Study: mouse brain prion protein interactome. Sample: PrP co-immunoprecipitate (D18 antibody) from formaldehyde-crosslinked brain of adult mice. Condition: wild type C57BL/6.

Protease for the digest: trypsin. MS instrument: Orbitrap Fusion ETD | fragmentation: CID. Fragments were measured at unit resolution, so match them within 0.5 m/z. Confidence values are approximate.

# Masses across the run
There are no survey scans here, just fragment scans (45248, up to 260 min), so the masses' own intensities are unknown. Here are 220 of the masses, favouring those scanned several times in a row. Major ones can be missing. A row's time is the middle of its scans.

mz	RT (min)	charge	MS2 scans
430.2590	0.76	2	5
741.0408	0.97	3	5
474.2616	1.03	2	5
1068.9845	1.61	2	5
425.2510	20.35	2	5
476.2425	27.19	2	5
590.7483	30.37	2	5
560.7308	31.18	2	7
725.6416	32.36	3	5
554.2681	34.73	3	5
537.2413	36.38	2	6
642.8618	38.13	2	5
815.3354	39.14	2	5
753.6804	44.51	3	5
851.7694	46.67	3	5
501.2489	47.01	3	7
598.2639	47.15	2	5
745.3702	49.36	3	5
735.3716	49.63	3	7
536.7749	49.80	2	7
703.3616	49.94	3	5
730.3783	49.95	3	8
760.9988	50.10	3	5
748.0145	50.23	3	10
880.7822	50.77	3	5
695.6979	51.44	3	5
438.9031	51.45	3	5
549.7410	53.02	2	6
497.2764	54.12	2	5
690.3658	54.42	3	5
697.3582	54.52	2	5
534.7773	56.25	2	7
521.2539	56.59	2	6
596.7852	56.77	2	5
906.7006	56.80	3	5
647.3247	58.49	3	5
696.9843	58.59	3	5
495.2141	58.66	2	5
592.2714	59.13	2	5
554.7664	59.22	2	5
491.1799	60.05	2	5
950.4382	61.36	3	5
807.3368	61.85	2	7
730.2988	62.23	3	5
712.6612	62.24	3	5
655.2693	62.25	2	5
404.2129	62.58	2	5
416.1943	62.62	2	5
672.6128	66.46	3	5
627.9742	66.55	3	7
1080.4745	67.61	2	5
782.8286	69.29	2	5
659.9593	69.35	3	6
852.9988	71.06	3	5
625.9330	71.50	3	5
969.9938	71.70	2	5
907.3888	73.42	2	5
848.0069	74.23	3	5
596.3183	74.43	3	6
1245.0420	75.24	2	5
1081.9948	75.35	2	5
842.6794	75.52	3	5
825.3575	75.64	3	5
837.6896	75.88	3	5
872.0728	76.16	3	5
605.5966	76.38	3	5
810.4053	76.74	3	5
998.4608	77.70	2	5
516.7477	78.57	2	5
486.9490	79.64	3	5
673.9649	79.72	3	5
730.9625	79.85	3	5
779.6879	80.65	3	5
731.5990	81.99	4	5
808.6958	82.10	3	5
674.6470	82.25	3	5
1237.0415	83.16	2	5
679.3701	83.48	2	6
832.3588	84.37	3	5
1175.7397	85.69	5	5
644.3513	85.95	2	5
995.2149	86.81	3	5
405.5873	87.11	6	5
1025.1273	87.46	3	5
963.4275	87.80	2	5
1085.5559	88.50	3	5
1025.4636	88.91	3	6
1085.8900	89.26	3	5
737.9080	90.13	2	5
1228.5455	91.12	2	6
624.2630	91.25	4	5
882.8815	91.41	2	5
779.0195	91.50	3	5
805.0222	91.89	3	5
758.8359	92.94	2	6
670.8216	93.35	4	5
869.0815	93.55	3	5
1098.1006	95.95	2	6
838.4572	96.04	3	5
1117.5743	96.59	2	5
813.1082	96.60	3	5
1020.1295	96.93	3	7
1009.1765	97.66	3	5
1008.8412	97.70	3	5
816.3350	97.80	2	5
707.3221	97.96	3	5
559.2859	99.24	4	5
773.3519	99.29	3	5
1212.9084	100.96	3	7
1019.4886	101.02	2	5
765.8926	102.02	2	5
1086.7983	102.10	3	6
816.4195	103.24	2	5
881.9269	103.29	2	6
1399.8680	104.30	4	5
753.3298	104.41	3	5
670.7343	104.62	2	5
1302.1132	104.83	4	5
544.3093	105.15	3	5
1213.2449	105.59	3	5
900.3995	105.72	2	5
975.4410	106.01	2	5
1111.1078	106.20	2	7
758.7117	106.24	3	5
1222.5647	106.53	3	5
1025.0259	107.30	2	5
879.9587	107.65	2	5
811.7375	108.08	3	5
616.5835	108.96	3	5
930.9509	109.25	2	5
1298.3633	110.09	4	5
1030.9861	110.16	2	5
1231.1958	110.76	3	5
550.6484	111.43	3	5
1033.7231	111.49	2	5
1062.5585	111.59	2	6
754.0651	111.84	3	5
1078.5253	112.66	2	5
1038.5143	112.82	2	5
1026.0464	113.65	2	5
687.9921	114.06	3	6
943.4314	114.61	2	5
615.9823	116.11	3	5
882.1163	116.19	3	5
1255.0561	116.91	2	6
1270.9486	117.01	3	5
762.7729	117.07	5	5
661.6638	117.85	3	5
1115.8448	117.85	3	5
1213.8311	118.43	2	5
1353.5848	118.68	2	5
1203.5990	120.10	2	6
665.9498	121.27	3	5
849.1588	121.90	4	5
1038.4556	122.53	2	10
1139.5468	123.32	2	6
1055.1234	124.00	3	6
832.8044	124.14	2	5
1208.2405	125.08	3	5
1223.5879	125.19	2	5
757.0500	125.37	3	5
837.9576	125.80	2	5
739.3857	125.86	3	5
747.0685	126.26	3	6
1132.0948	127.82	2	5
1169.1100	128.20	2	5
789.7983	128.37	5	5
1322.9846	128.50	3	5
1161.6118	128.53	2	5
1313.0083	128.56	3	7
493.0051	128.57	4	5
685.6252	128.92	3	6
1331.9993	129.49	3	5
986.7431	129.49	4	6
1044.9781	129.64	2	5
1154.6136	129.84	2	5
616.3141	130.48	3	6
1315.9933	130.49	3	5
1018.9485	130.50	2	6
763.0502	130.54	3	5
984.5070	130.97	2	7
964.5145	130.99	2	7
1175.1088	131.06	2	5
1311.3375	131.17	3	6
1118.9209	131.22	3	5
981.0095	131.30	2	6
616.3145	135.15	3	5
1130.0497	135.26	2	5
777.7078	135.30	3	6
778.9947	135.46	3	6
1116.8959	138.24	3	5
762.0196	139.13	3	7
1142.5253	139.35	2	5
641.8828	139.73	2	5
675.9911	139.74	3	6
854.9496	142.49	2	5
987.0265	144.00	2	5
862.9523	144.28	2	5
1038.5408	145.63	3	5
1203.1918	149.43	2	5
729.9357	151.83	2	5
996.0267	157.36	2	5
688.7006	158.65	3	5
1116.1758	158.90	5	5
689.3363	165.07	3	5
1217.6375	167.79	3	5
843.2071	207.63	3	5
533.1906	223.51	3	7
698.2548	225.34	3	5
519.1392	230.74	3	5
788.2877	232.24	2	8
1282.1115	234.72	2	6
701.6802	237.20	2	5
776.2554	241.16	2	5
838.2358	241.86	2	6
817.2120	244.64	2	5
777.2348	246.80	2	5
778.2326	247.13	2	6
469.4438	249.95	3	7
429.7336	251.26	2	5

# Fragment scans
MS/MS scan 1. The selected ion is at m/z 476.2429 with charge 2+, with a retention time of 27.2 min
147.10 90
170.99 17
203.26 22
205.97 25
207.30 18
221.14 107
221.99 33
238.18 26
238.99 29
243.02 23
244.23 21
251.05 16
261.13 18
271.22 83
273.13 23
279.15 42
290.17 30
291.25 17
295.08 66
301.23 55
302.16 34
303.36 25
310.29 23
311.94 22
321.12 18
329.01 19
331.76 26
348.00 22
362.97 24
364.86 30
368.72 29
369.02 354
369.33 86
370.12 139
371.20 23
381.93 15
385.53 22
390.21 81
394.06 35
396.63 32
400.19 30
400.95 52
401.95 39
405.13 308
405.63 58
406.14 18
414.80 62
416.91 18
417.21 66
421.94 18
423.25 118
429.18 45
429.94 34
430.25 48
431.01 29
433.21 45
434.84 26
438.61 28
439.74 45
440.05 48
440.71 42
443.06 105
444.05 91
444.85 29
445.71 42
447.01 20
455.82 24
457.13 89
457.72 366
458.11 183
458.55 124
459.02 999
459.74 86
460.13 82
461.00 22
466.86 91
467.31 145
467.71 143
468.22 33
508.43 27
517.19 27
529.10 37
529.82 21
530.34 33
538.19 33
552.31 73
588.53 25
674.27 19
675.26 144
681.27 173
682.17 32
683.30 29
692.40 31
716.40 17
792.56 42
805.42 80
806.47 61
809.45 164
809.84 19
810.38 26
Leading candidate: AAQEEYIK 0.99
Peak labels: {"y1": 147.10, "b3": 271.22, "b4": 400.19, "y6(2+)": 405.13, "y3": 423.25, "parent-H2O(2+)": 467.31, "y4": 552.31, "b6-H2O": 674.27, "b6-NH3": 675.26, "y5": 681.27, "y5 M+1": 682.17, "b6": 692.40, "b7": 805.42, "y6": 809.45}

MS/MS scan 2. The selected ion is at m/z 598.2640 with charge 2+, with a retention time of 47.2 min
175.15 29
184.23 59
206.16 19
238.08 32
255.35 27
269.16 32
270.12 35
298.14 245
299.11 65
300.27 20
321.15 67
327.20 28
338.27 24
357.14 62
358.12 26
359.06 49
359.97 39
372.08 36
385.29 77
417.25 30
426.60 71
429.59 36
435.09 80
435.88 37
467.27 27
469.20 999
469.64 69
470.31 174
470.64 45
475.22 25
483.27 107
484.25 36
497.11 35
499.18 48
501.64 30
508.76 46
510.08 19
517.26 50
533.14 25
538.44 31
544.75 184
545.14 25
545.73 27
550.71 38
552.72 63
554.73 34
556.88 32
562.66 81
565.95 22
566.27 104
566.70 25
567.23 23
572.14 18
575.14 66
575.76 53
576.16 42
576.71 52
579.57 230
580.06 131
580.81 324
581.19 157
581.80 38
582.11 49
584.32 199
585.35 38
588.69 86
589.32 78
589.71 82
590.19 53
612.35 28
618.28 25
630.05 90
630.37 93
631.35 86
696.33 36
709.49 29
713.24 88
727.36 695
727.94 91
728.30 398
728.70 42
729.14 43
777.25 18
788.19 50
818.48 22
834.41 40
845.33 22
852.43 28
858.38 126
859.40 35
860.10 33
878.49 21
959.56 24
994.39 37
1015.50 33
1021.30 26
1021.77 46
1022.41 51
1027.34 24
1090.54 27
Leading candidate: YYREN(+0.98)MYR 0.99
Peak labels: {"y1": 175.15, "y2-NH3": 321.15, "b2": 327.20, "y2": 338.27, "y3": 469.20, "b3": 483.27, "b3 M+1": 484.25, "y4-H2O": 566.27, "y4": 584.32, "y4 M+1": 585.35, "b4": 612.35, "y5-NH3": 696.33, "y5": 713.24, "b5": 727.36, "y6-NH3": 852.43, "b6": 858.38, "b6 M+1": 859.40, "y7-NH3": 1015.50}

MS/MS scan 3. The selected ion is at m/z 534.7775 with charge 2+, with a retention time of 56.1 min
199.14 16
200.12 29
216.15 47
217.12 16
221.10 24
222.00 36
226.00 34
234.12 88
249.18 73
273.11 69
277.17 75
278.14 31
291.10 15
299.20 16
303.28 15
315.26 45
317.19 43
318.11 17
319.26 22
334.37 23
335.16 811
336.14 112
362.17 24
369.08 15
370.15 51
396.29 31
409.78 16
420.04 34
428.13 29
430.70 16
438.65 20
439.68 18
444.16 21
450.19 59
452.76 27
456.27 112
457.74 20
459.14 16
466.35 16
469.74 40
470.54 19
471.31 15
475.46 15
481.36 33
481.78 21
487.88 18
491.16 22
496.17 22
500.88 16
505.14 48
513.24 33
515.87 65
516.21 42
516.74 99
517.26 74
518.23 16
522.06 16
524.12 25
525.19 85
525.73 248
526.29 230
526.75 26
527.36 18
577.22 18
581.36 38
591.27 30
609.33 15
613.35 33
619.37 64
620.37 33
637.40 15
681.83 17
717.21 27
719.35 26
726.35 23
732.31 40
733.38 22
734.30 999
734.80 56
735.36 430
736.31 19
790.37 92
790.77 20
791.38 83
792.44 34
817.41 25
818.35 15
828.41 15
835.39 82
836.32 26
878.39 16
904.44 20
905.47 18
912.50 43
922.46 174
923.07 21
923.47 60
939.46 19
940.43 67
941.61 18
Leading candidate: RWIYDTSK 0.99
Peak labels: {"y2-H2O": 216.15, "y2": 234.12, "a2": 315.26, "y3-H2O": 317.19, "y3": 335.16, "y4": 450.19, "b3": 456.27, "parent-H2O(2+)": 525.73, "a4": 591.27, "y5": 613.35, "b4": 619.37, "b4 M+1": 620.37, "y6": 726.35, "b5": 734.30, "b6-H2O": 817.41, "b6": 835.39, "b6 M+1": 836.32, "b7-H2O": 904.44, "y7": 912.50, "b7": 922.46}

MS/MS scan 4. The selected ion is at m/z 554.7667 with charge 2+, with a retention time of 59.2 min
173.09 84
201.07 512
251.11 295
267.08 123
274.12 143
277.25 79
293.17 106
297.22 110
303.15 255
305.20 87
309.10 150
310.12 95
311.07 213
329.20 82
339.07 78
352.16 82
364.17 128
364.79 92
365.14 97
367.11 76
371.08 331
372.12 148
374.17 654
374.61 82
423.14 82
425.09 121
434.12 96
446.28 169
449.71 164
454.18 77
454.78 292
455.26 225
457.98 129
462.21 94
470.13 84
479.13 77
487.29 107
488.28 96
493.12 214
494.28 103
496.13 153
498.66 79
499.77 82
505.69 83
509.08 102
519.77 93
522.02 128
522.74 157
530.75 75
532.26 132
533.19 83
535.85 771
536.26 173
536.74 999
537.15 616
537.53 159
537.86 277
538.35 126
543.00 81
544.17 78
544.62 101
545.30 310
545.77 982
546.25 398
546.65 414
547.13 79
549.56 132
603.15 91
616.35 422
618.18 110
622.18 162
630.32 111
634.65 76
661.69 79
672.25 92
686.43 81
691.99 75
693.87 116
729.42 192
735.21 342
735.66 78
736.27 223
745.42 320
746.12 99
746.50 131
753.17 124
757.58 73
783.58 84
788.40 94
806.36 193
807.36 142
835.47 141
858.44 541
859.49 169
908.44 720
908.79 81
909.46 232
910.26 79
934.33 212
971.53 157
Leading candidate: AQ(+0.98)YEEIAQR 0.98
Peak labels: {"a2": 173.09, "b2": 201.07, "y2": 303.15, "b3": 364.17, "y3": 374.17, "y4": 487.29, "b4": 493.12, "parent-H2O(2+)": 545.77, "y5": 616.35, "b5": 622.18, "b6": 735.21, "y6": 745.42, "b7": 806.36, "y7": 908.44, "b8": 934.33}

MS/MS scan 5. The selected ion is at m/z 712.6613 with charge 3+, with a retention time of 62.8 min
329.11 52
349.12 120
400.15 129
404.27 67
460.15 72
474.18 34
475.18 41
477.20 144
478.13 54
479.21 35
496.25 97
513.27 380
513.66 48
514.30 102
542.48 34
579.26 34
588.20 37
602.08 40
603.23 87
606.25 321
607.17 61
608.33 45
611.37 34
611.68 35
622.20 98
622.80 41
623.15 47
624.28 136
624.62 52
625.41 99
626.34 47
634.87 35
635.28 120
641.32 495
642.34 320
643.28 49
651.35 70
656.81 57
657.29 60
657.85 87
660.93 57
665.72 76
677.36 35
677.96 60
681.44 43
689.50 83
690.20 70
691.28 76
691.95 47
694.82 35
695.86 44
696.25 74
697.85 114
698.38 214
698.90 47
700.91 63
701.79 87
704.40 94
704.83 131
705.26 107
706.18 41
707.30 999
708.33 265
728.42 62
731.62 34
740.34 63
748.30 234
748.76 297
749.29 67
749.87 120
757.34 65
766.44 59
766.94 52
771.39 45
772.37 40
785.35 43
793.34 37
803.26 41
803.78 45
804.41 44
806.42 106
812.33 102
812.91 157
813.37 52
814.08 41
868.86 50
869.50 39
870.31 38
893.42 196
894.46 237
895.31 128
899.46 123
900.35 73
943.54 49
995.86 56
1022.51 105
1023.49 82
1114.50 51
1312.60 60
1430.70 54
Leading candidate: VDNALQSGNSQESVTEQDSK 0.99
Peak labels: {"b3": 329.11, "y3": 349.12, "b4": 400.15, "y4": 477.20, "y4 M+1": 478.13, "b5-NH3": 496.25, "b5": 513.27, "y5": 606.25, "y5 M+1": 607.17, "b12(2+)": 622.20, "b6-NH3": 624.28, "b6": 641.32, "y13(2+)": 704.83, "y6": 707.30, "y6 M+1": 708.33, "b7": 728.42, "y14(2+)": 748.76, "b8": 785.35, "y7": 806.42, "y15(2+)": 812.33, "y16(2+)": 868.86, "y8": 893.42, "b17(2+)": 894.46, "b9": 899.46, "b9 M+1": 900.35, "y9": 1022.51, "y9 M+1": 1023.49, "b11": 1114.50, "b13-H2O": 1312.60}

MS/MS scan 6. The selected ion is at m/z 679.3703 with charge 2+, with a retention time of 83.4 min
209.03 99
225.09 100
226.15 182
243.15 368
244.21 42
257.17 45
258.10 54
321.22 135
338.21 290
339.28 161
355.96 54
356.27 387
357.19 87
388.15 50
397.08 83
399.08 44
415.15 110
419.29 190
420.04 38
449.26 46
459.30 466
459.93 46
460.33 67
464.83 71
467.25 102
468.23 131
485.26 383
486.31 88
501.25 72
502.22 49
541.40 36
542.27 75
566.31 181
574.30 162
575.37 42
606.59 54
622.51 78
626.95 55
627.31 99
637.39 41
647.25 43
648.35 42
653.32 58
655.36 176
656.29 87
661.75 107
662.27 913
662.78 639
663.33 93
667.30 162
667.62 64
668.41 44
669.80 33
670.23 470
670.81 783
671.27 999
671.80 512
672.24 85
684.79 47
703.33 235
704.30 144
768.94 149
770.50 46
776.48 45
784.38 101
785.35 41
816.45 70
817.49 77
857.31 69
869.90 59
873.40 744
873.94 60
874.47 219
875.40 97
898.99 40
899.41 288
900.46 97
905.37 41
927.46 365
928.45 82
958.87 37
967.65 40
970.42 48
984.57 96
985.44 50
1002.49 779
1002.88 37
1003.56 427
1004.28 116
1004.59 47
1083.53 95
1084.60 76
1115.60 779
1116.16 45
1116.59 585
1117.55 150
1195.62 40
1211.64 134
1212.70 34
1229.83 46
Leading candidate: NKLEGLEDALQK 0.99
Peak labels: {"b2-H2O": 225.09, "b2-NH3": 226.15, "b2": 243.15, "y2-H2O": 257.17, "y2-NH3": 258.10, "b3-H2O": 338.21, "b3": 356.27, "b3 M+1": 357.19, "y3": 388.15, "y4": 459.30, "b4-H2O": 467.25, "b4-NH3": 468.23, "b4": 485.26, "b4 M+1": 486.31, "b5": 542.27, "y5": 574.30, "y5 M+1": 575.37, "b6-H2O": 637.39, "b6": 655.36, "b6 M+1": 656.29, "parent-H2O(2+)": 670.81, "y6": 703.33, "b7": 784.38, "b7 M+1": 785.35, "y7": 816.45, "y8": 873.40, "b8": 899.41, "b8 M+1": 900.46, "b9": 970.42, "y9": 1002.49, "b10": 1083.53, "b10 M+1": 1084.60, "y10": 1115.60, "b11": 1211.64, "b11 M+1": 1212.70}

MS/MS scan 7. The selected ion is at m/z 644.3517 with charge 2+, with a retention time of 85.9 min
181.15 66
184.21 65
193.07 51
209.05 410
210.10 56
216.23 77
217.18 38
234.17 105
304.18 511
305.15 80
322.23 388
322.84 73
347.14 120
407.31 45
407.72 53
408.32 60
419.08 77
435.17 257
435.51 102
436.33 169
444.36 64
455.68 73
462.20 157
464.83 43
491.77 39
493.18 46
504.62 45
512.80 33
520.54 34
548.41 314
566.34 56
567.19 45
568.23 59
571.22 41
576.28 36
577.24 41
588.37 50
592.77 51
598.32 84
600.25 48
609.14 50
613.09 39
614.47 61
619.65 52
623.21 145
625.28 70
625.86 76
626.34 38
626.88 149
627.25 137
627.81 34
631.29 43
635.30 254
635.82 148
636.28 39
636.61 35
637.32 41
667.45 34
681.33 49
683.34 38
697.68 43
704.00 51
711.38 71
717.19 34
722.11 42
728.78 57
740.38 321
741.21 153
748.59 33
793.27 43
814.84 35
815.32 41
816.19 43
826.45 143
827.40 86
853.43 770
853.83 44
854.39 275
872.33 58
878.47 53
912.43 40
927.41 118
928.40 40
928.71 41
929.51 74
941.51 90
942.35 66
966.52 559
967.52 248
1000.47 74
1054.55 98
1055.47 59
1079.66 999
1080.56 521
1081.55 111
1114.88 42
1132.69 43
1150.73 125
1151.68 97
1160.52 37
Leading candidate: HALIIYDDLSK 0.99
Peak labels: {"a2": 181.15, "b2": 209.05, "y2-H2O": 216.23, "y2": 234.17, "b3-H2O": 304.18, "b3": 322.23, "y3": 347.14, "a4": 407.31, "b4": 435.17, "y4": 462.20, "b5": 548.41, "y5": 577.24, "parent-H2O(2+)": 635.30, "b6": 711.38, "y6": 740.38, "y6 M+1": 741.21, "b7": 826.45, "b7 M+1": 827.40, "y7": 853.43, "b8": 941.51, "b8 M+1": 942.35, "y8": 966.52, "y8 M+1": 967.52, "b9": 1054.55, "b9 M+1": 1055.47, "y9": 1079.66, "y9 M+1": 1080.56, "y10-H2O": 1132.69, "y10": 1150.73, "y10 M+1": 1151.68}

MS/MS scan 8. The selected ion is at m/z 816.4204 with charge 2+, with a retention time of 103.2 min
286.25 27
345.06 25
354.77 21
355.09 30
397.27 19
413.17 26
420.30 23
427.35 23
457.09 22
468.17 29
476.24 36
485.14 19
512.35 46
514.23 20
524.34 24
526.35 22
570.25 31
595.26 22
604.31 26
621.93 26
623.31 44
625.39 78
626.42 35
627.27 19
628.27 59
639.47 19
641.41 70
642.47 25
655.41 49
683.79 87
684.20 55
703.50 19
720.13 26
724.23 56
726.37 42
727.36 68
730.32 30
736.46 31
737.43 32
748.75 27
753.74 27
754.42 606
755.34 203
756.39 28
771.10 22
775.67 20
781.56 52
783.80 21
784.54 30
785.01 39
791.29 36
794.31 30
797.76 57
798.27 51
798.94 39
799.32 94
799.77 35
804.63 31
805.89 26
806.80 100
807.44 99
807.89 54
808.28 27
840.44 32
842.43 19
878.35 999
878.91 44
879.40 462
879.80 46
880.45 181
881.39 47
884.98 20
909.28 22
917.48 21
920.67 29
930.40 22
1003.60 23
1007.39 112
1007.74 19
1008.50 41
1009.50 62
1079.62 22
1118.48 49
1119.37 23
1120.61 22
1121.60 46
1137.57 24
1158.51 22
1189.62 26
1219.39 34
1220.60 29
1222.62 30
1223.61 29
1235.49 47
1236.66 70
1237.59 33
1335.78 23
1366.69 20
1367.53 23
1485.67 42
Leading candidate: AILVDLEPGTM(+15.99)DSVR 0.99
Peak labels: {"b4": 397.27, "y4": 476.24, "b5": 512.35, "y5": 623.31, "b6": 625.39, "b6 M+1": 626.42, "a7": 726.37, "b7-H2O": 736.46, "b7": 754.42, "b7 M+1": 755.34, "parent-H2O(2+)": 807.44, "y8": 878.35, "y9": 1007.39, "b10": 1009.50, "y11": 1235.49}

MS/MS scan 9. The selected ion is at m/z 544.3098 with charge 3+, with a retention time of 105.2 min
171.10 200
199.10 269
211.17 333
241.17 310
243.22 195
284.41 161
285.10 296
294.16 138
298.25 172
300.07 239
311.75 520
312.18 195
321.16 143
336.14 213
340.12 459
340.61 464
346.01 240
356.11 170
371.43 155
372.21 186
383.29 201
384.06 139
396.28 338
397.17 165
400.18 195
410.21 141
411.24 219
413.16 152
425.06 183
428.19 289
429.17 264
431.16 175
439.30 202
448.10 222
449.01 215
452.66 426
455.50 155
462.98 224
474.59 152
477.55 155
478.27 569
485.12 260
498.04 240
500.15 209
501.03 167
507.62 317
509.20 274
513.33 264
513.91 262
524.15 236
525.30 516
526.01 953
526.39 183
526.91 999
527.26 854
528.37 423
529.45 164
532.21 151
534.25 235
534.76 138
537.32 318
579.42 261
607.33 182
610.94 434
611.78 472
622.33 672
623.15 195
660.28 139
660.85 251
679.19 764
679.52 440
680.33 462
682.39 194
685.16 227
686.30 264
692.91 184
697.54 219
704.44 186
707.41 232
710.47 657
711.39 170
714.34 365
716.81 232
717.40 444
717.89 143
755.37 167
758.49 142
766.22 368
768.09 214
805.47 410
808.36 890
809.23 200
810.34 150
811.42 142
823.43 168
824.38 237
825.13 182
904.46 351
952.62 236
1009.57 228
Leading candidate: TPLVSVLLEGPPHSGK 0.99
Peak labels: {"a2": 171.10, "b2": 199.10, "b3-H2O": 294.16, "y6(2+)": 311.75, "b3": 312.18, "a4": 383.29, "y4-H2O": 410.21, "b4": 411.24, "y4": 428.19, "y5": 525.30, "y12(2+)": 610.94, "y6": 622.33, "y6 M+1": 623.15, "y13(2+)": 660.28, "y7": 679.52, "b7": 710.47, "b7 M+1": 711.39, "b14(2+)": 714.34, "y14(2+)": 717.40, "y8": 808.36, "y8 M+1": 809.23, "b8": 823.43, "b9": 952.62, "b10": 1009.57}

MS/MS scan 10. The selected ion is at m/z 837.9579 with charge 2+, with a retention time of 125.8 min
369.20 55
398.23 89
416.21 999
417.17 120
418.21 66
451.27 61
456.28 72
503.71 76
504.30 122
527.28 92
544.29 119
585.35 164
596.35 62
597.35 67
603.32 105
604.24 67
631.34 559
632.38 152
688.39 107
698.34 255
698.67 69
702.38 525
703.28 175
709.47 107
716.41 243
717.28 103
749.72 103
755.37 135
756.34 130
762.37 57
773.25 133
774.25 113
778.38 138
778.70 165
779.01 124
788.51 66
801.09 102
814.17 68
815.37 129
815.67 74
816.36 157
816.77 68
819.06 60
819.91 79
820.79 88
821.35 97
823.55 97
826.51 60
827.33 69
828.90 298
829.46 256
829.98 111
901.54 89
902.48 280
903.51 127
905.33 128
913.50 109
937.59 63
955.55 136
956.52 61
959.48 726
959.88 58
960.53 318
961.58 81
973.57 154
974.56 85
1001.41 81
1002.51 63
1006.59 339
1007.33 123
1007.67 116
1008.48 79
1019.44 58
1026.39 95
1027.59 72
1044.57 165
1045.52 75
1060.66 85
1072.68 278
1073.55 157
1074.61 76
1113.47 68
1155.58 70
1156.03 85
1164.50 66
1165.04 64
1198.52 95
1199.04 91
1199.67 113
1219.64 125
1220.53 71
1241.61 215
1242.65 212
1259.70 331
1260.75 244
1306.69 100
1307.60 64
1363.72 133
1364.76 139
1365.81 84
Leading candidate: TPIGSFLGSLASQPATK 0.99
Peak labels: {"b4": 369.20, "y4-H2O": 398.23, "y4": 416.21, "y4 M+1": 417.17, "b5": 456.28, "y5-NH3": 527.28, "y5": 544.29, "b6-H2O": 585.35, "b6": 603.32, "y6": 631.34, "y6 M+1": 632.38, "a7": 688.39, "b7-H2O": 698.34, "y7": 702.38, "y7 M+1": 703.28, "b7": 716.41, "b7 M+1": 717.28, "b8-H2O": 755.37, "y8": 815.37, "parent-H2O(2+)": 828.90, "y9": 902.48, "y9 M+1": 903.51, "b10-H2O": 955.55, "y10": 959.48, "b10": 973.57, "b10 M+1": 974.56, "b11": 1044.57, "b11 M+1": 1045.52, "y11": 1072.68, "y11 M+1": 1073.55, "y12": 1219.64, "y12 M+1": 1220.53, "b13-H2O": 1241.61, "b13": 1259.70, "b13 M+1": 1260.75, "y13": 1306.69, "y13 M+1": 1307.60, "y14": 1363.72, "y14 M+1": 1364.76}

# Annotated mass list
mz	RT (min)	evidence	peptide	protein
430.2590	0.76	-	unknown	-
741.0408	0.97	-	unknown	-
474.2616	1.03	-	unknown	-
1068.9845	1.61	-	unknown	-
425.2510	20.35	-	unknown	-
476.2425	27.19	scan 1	AAQEEYIK	Aldoa
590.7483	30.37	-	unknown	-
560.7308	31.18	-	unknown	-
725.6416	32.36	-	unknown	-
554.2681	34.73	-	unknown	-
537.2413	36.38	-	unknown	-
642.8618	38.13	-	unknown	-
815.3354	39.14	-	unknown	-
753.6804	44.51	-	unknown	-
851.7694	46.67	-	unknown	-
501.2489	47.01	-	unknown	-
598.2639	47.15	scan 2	YYREN(+0.98)MYR	Prnp
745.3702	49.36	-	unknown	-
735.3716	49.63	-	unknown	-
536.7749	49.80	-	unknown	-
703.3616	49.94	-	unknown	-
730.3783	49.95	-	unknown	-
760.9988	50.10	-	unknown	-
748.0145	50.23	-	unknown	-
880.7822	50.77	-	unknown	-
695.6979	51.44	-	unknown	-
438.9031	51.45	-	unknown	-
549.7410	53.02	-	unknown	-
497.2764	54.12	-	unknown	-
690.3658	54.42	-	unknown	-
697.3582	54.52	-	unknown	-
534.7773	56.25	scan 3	RWIYDTSK	Ig kappa chain V-VI region NQ2-48.2.2 (P04941)
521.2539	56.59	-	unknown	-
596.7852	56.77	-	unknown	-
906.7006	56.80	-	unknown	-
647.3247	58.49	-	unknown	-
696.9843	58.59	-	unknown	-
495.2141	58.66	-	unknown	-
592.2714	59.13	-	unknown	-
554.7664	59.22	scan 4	AQ(+0.98)YEEIAQR	KRT2 of Homo sapiens (or a close relative), a contaminant
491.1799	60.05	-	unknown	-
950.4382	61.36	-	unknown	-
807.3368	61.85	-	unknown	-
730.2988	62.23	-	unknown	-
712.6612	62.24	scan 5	VDNALQSGNSQESVTEQDSK	Anti-lox-1 15C4 light chain (A0A097PUG4)
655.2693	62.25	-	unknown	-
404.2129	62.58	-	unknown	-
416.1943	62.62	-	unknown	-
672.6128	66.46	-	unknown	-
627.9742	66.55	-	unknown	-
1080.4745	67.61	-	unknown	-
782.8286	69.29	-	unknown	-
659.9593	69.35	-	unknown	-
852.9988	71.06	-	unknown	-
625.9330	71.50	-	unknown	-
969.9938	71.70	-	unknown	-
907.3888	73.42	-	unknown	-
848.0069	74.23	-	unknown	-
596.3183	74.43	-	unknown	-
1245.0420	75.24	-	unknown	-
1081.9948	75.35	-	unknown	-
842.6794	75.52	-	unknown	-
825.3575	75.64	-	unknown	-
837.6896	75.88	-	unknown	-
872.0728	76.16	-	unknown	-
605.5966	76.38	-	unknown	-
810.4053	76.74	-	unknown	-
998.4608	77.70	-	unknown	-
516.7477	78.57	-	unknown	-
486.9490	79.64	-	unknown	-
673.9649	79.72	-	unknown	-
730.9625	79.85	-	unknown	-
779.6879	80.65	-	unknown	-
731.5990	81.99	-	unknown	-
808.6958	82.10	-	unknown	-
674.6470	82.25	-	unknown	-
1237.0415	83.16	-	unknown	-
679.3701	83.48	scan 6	NKLEGLEDALQK	KRT6A of Homo sapiens (or a close relative), a contaminant
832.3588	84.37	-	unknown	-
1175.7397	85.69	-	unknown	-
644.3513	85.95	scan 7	HALIIYDDLSK	Atp5f1a
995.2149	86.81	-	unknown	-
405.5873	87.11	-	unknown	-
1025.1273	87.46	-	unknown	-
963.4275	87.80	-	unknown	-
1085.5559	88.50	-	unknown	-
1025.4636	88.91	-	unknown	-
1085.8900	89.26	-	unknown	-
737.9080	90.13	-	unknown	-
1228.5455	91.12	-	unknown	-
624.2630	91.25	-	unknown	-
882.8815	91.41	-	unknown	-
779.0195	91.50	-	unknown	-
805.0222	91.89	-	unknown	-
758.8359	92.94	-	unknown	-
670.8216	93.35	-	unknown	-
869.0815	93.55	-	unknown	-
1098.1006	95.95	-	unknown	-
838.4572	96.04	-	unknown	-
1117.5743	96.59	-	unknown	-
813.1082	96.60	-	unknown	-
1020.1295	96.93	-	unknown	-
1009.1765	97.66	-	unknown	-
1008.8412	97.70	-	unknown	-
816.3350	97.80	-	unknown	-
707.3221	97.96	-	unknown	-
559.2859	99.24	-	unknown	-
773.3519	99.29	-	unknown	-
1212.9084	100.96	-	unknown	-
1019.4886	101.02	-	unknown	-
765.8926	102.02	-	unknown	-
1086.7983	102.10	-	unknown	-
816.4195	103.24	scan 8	AILVDLEPGTM(+15.99)DSVR	Tubb5 (or a close relative)
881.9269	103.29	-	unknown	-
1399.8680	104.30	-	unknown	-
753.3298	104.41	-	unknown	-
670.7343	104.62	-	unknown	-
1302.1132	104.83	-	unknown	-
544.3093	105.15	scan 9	TPLVSVLLEGPPHSGK	Nsf
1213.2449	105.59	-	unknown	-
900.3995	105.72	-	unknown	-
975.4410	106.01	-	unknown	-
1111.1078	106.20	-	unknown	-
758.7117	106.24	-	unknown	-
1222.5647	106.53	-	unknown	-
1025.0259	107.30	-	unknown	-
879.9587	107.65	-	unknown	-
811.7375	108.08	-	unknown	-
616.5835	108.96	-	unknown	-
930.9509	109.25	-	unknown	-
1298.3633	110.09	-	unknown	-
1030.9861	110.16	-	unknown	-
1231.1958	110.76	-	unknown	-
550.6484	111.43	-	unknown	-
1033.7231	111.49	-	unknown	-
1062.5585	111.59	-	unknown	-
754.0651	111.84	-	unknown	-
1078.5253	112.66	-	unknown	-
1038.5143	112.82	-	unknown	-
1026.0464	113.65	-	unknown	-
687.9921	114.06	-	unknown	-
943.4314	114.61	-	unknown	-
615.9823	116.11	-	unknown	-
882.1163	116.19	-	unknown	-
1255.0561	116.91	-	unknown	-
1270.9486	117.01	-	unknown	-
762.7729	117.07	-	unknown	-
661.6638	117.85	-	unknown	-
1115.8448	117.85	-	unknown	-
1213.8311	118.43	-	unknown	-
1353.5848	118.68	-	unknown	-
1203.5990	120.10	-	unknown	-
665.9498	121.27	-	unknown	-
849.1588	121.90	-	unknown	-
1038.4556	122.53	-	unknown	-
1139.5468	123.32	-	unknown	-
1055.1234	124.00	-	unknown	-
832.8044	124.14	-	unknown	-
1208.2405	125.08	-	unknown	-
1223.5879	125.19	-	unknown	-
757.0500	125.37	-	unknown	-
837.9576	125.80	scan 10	TPIGSFLGSLASQPATK	Acat1
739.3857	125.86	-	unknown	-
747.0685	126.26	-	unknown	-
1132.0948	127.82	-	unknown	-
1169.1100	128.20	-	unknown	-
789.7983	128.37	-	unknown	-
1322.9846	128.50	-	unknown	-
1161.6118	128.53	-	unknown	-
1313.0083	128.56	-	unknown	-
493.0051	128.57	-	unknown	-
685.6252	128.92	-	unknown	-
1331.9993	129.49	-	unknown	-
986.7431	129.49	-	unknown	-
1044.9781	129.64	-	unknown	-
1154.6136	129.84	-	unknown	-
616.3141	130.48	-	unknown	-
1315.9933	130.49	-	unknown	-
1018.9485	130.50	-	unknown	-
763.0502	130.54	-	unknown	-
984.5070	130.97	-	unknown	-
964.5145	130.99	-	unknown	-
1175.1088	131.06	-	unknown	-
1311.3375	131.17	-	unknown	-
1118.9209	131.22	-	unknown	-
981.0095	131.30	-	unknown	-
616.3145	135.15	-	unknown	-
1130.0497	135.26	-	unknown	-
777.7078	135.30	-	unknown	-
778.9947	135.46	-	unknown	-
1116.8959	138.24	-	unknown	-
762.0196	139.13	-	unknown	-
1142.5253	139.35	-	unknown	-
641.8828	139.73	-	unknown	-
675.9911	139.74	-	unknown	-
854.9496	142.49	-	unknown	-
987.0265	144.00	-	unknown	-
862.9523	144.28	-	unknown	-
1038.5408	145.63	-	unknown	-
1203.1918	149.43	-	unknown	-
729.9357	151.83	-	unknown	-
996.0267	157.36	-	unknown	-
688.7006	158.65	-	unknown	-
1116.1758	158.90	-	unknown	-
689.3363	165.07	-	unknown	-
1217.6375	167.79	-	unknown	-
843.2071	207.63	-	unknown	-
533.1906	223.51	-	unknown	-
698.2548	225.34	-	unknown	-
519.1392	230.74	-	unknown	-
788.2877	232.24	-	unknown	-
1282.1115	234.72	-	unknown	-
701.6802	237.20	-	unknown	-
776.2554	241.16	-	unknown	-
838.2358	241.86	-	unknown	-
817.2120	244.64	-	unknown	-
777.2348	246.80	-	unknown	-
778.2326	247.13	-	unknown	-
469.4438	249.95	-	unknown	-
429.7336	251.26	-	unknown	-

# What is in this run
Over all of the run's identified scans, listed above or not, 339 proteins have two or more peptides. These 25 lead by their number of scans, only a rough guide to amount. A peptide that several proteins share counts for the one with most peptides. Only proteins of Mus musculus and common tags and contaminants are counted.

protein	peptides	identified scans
Keratin, type II cytoskeletal 1 (KRT1, P04264, Homo sapiens), a common contaminant	31	108
Sodium/potassium-transporting ATPase subunit alpha-3 (Atp1a3, Q6PIC6)	26	93
Anti-lox-1 15C4 light chain (A0A097PUG4)	23	90
Keratin, type I cytoskeletal 9 (KRT9, P35527, Homo sapiens), a common contaminant	20	79
Keratin, type II cytoskeletal 2 epidermal (KRT2, P35908, Homo sapiens), a common contaminant	23	74
ATP synthase F(1) complex subunit alpha, mitochondrial (Atp5f1a, Q03265)	24	71
Neural cell adhesion molecule 1 (Ncam1, P13595)	25	69
Keratin, type I cytoskeletal 16 (KRT16, P08779, Homo sapiens), a common contaminant	20	69
Heat shock cognate 71 kDa protein (Hspa8, P63017)	17	49
Actin, cytoplasmic 2 (Actg1, P63260) (or a close relative)	16	49
Tubulin alpha-4A chain (Tuba4a, P68368)	15	49
Glyceraldehyde-3-phosphate dehydrogenase (Gapdh, P16858)	17	48
Keratin, type II cytoskeletal 6A (KRT6A, P02538, Homo sapiens), a common contaminant	14	47
Alpha-enolase (Eno1, P17182)	14	45
ATP synthase F(1) complex catalytic subunit beta, mitochondrial (Atp5f1b, P56480)	11	44
Keratin, type I cytoskeletal 10 (KRT10, P13645, Homo sapiens), a common contaminant	15	42
Vesicle-fusing ATPase (Nsf, P46460)	14	41
Electrogenic aspartate/glutamate antiporter SLC25A12, mitochondrial (Slc25a12, Q8BH59)	13	41
Tubulin beta-5 chain (Tubb5, P99024)	13	41
Contactin-1 (Cntn1, P12960)	18	40
Isoform 4 of Myelin basic protein (Mbp, P04370-4) (or a close relative)	7	40
Aconitate hydratase, mitochondrial (Aco2, Q99KI0)	12	38
Syntaxin-binding protein 1 (Stxbp1, O08599)	15	37
Pyruvate kinase PKM (Pkm, P52480)	15	36
Glycogen phosphorylase, brain form (Pygb, Q8CI94)	12	34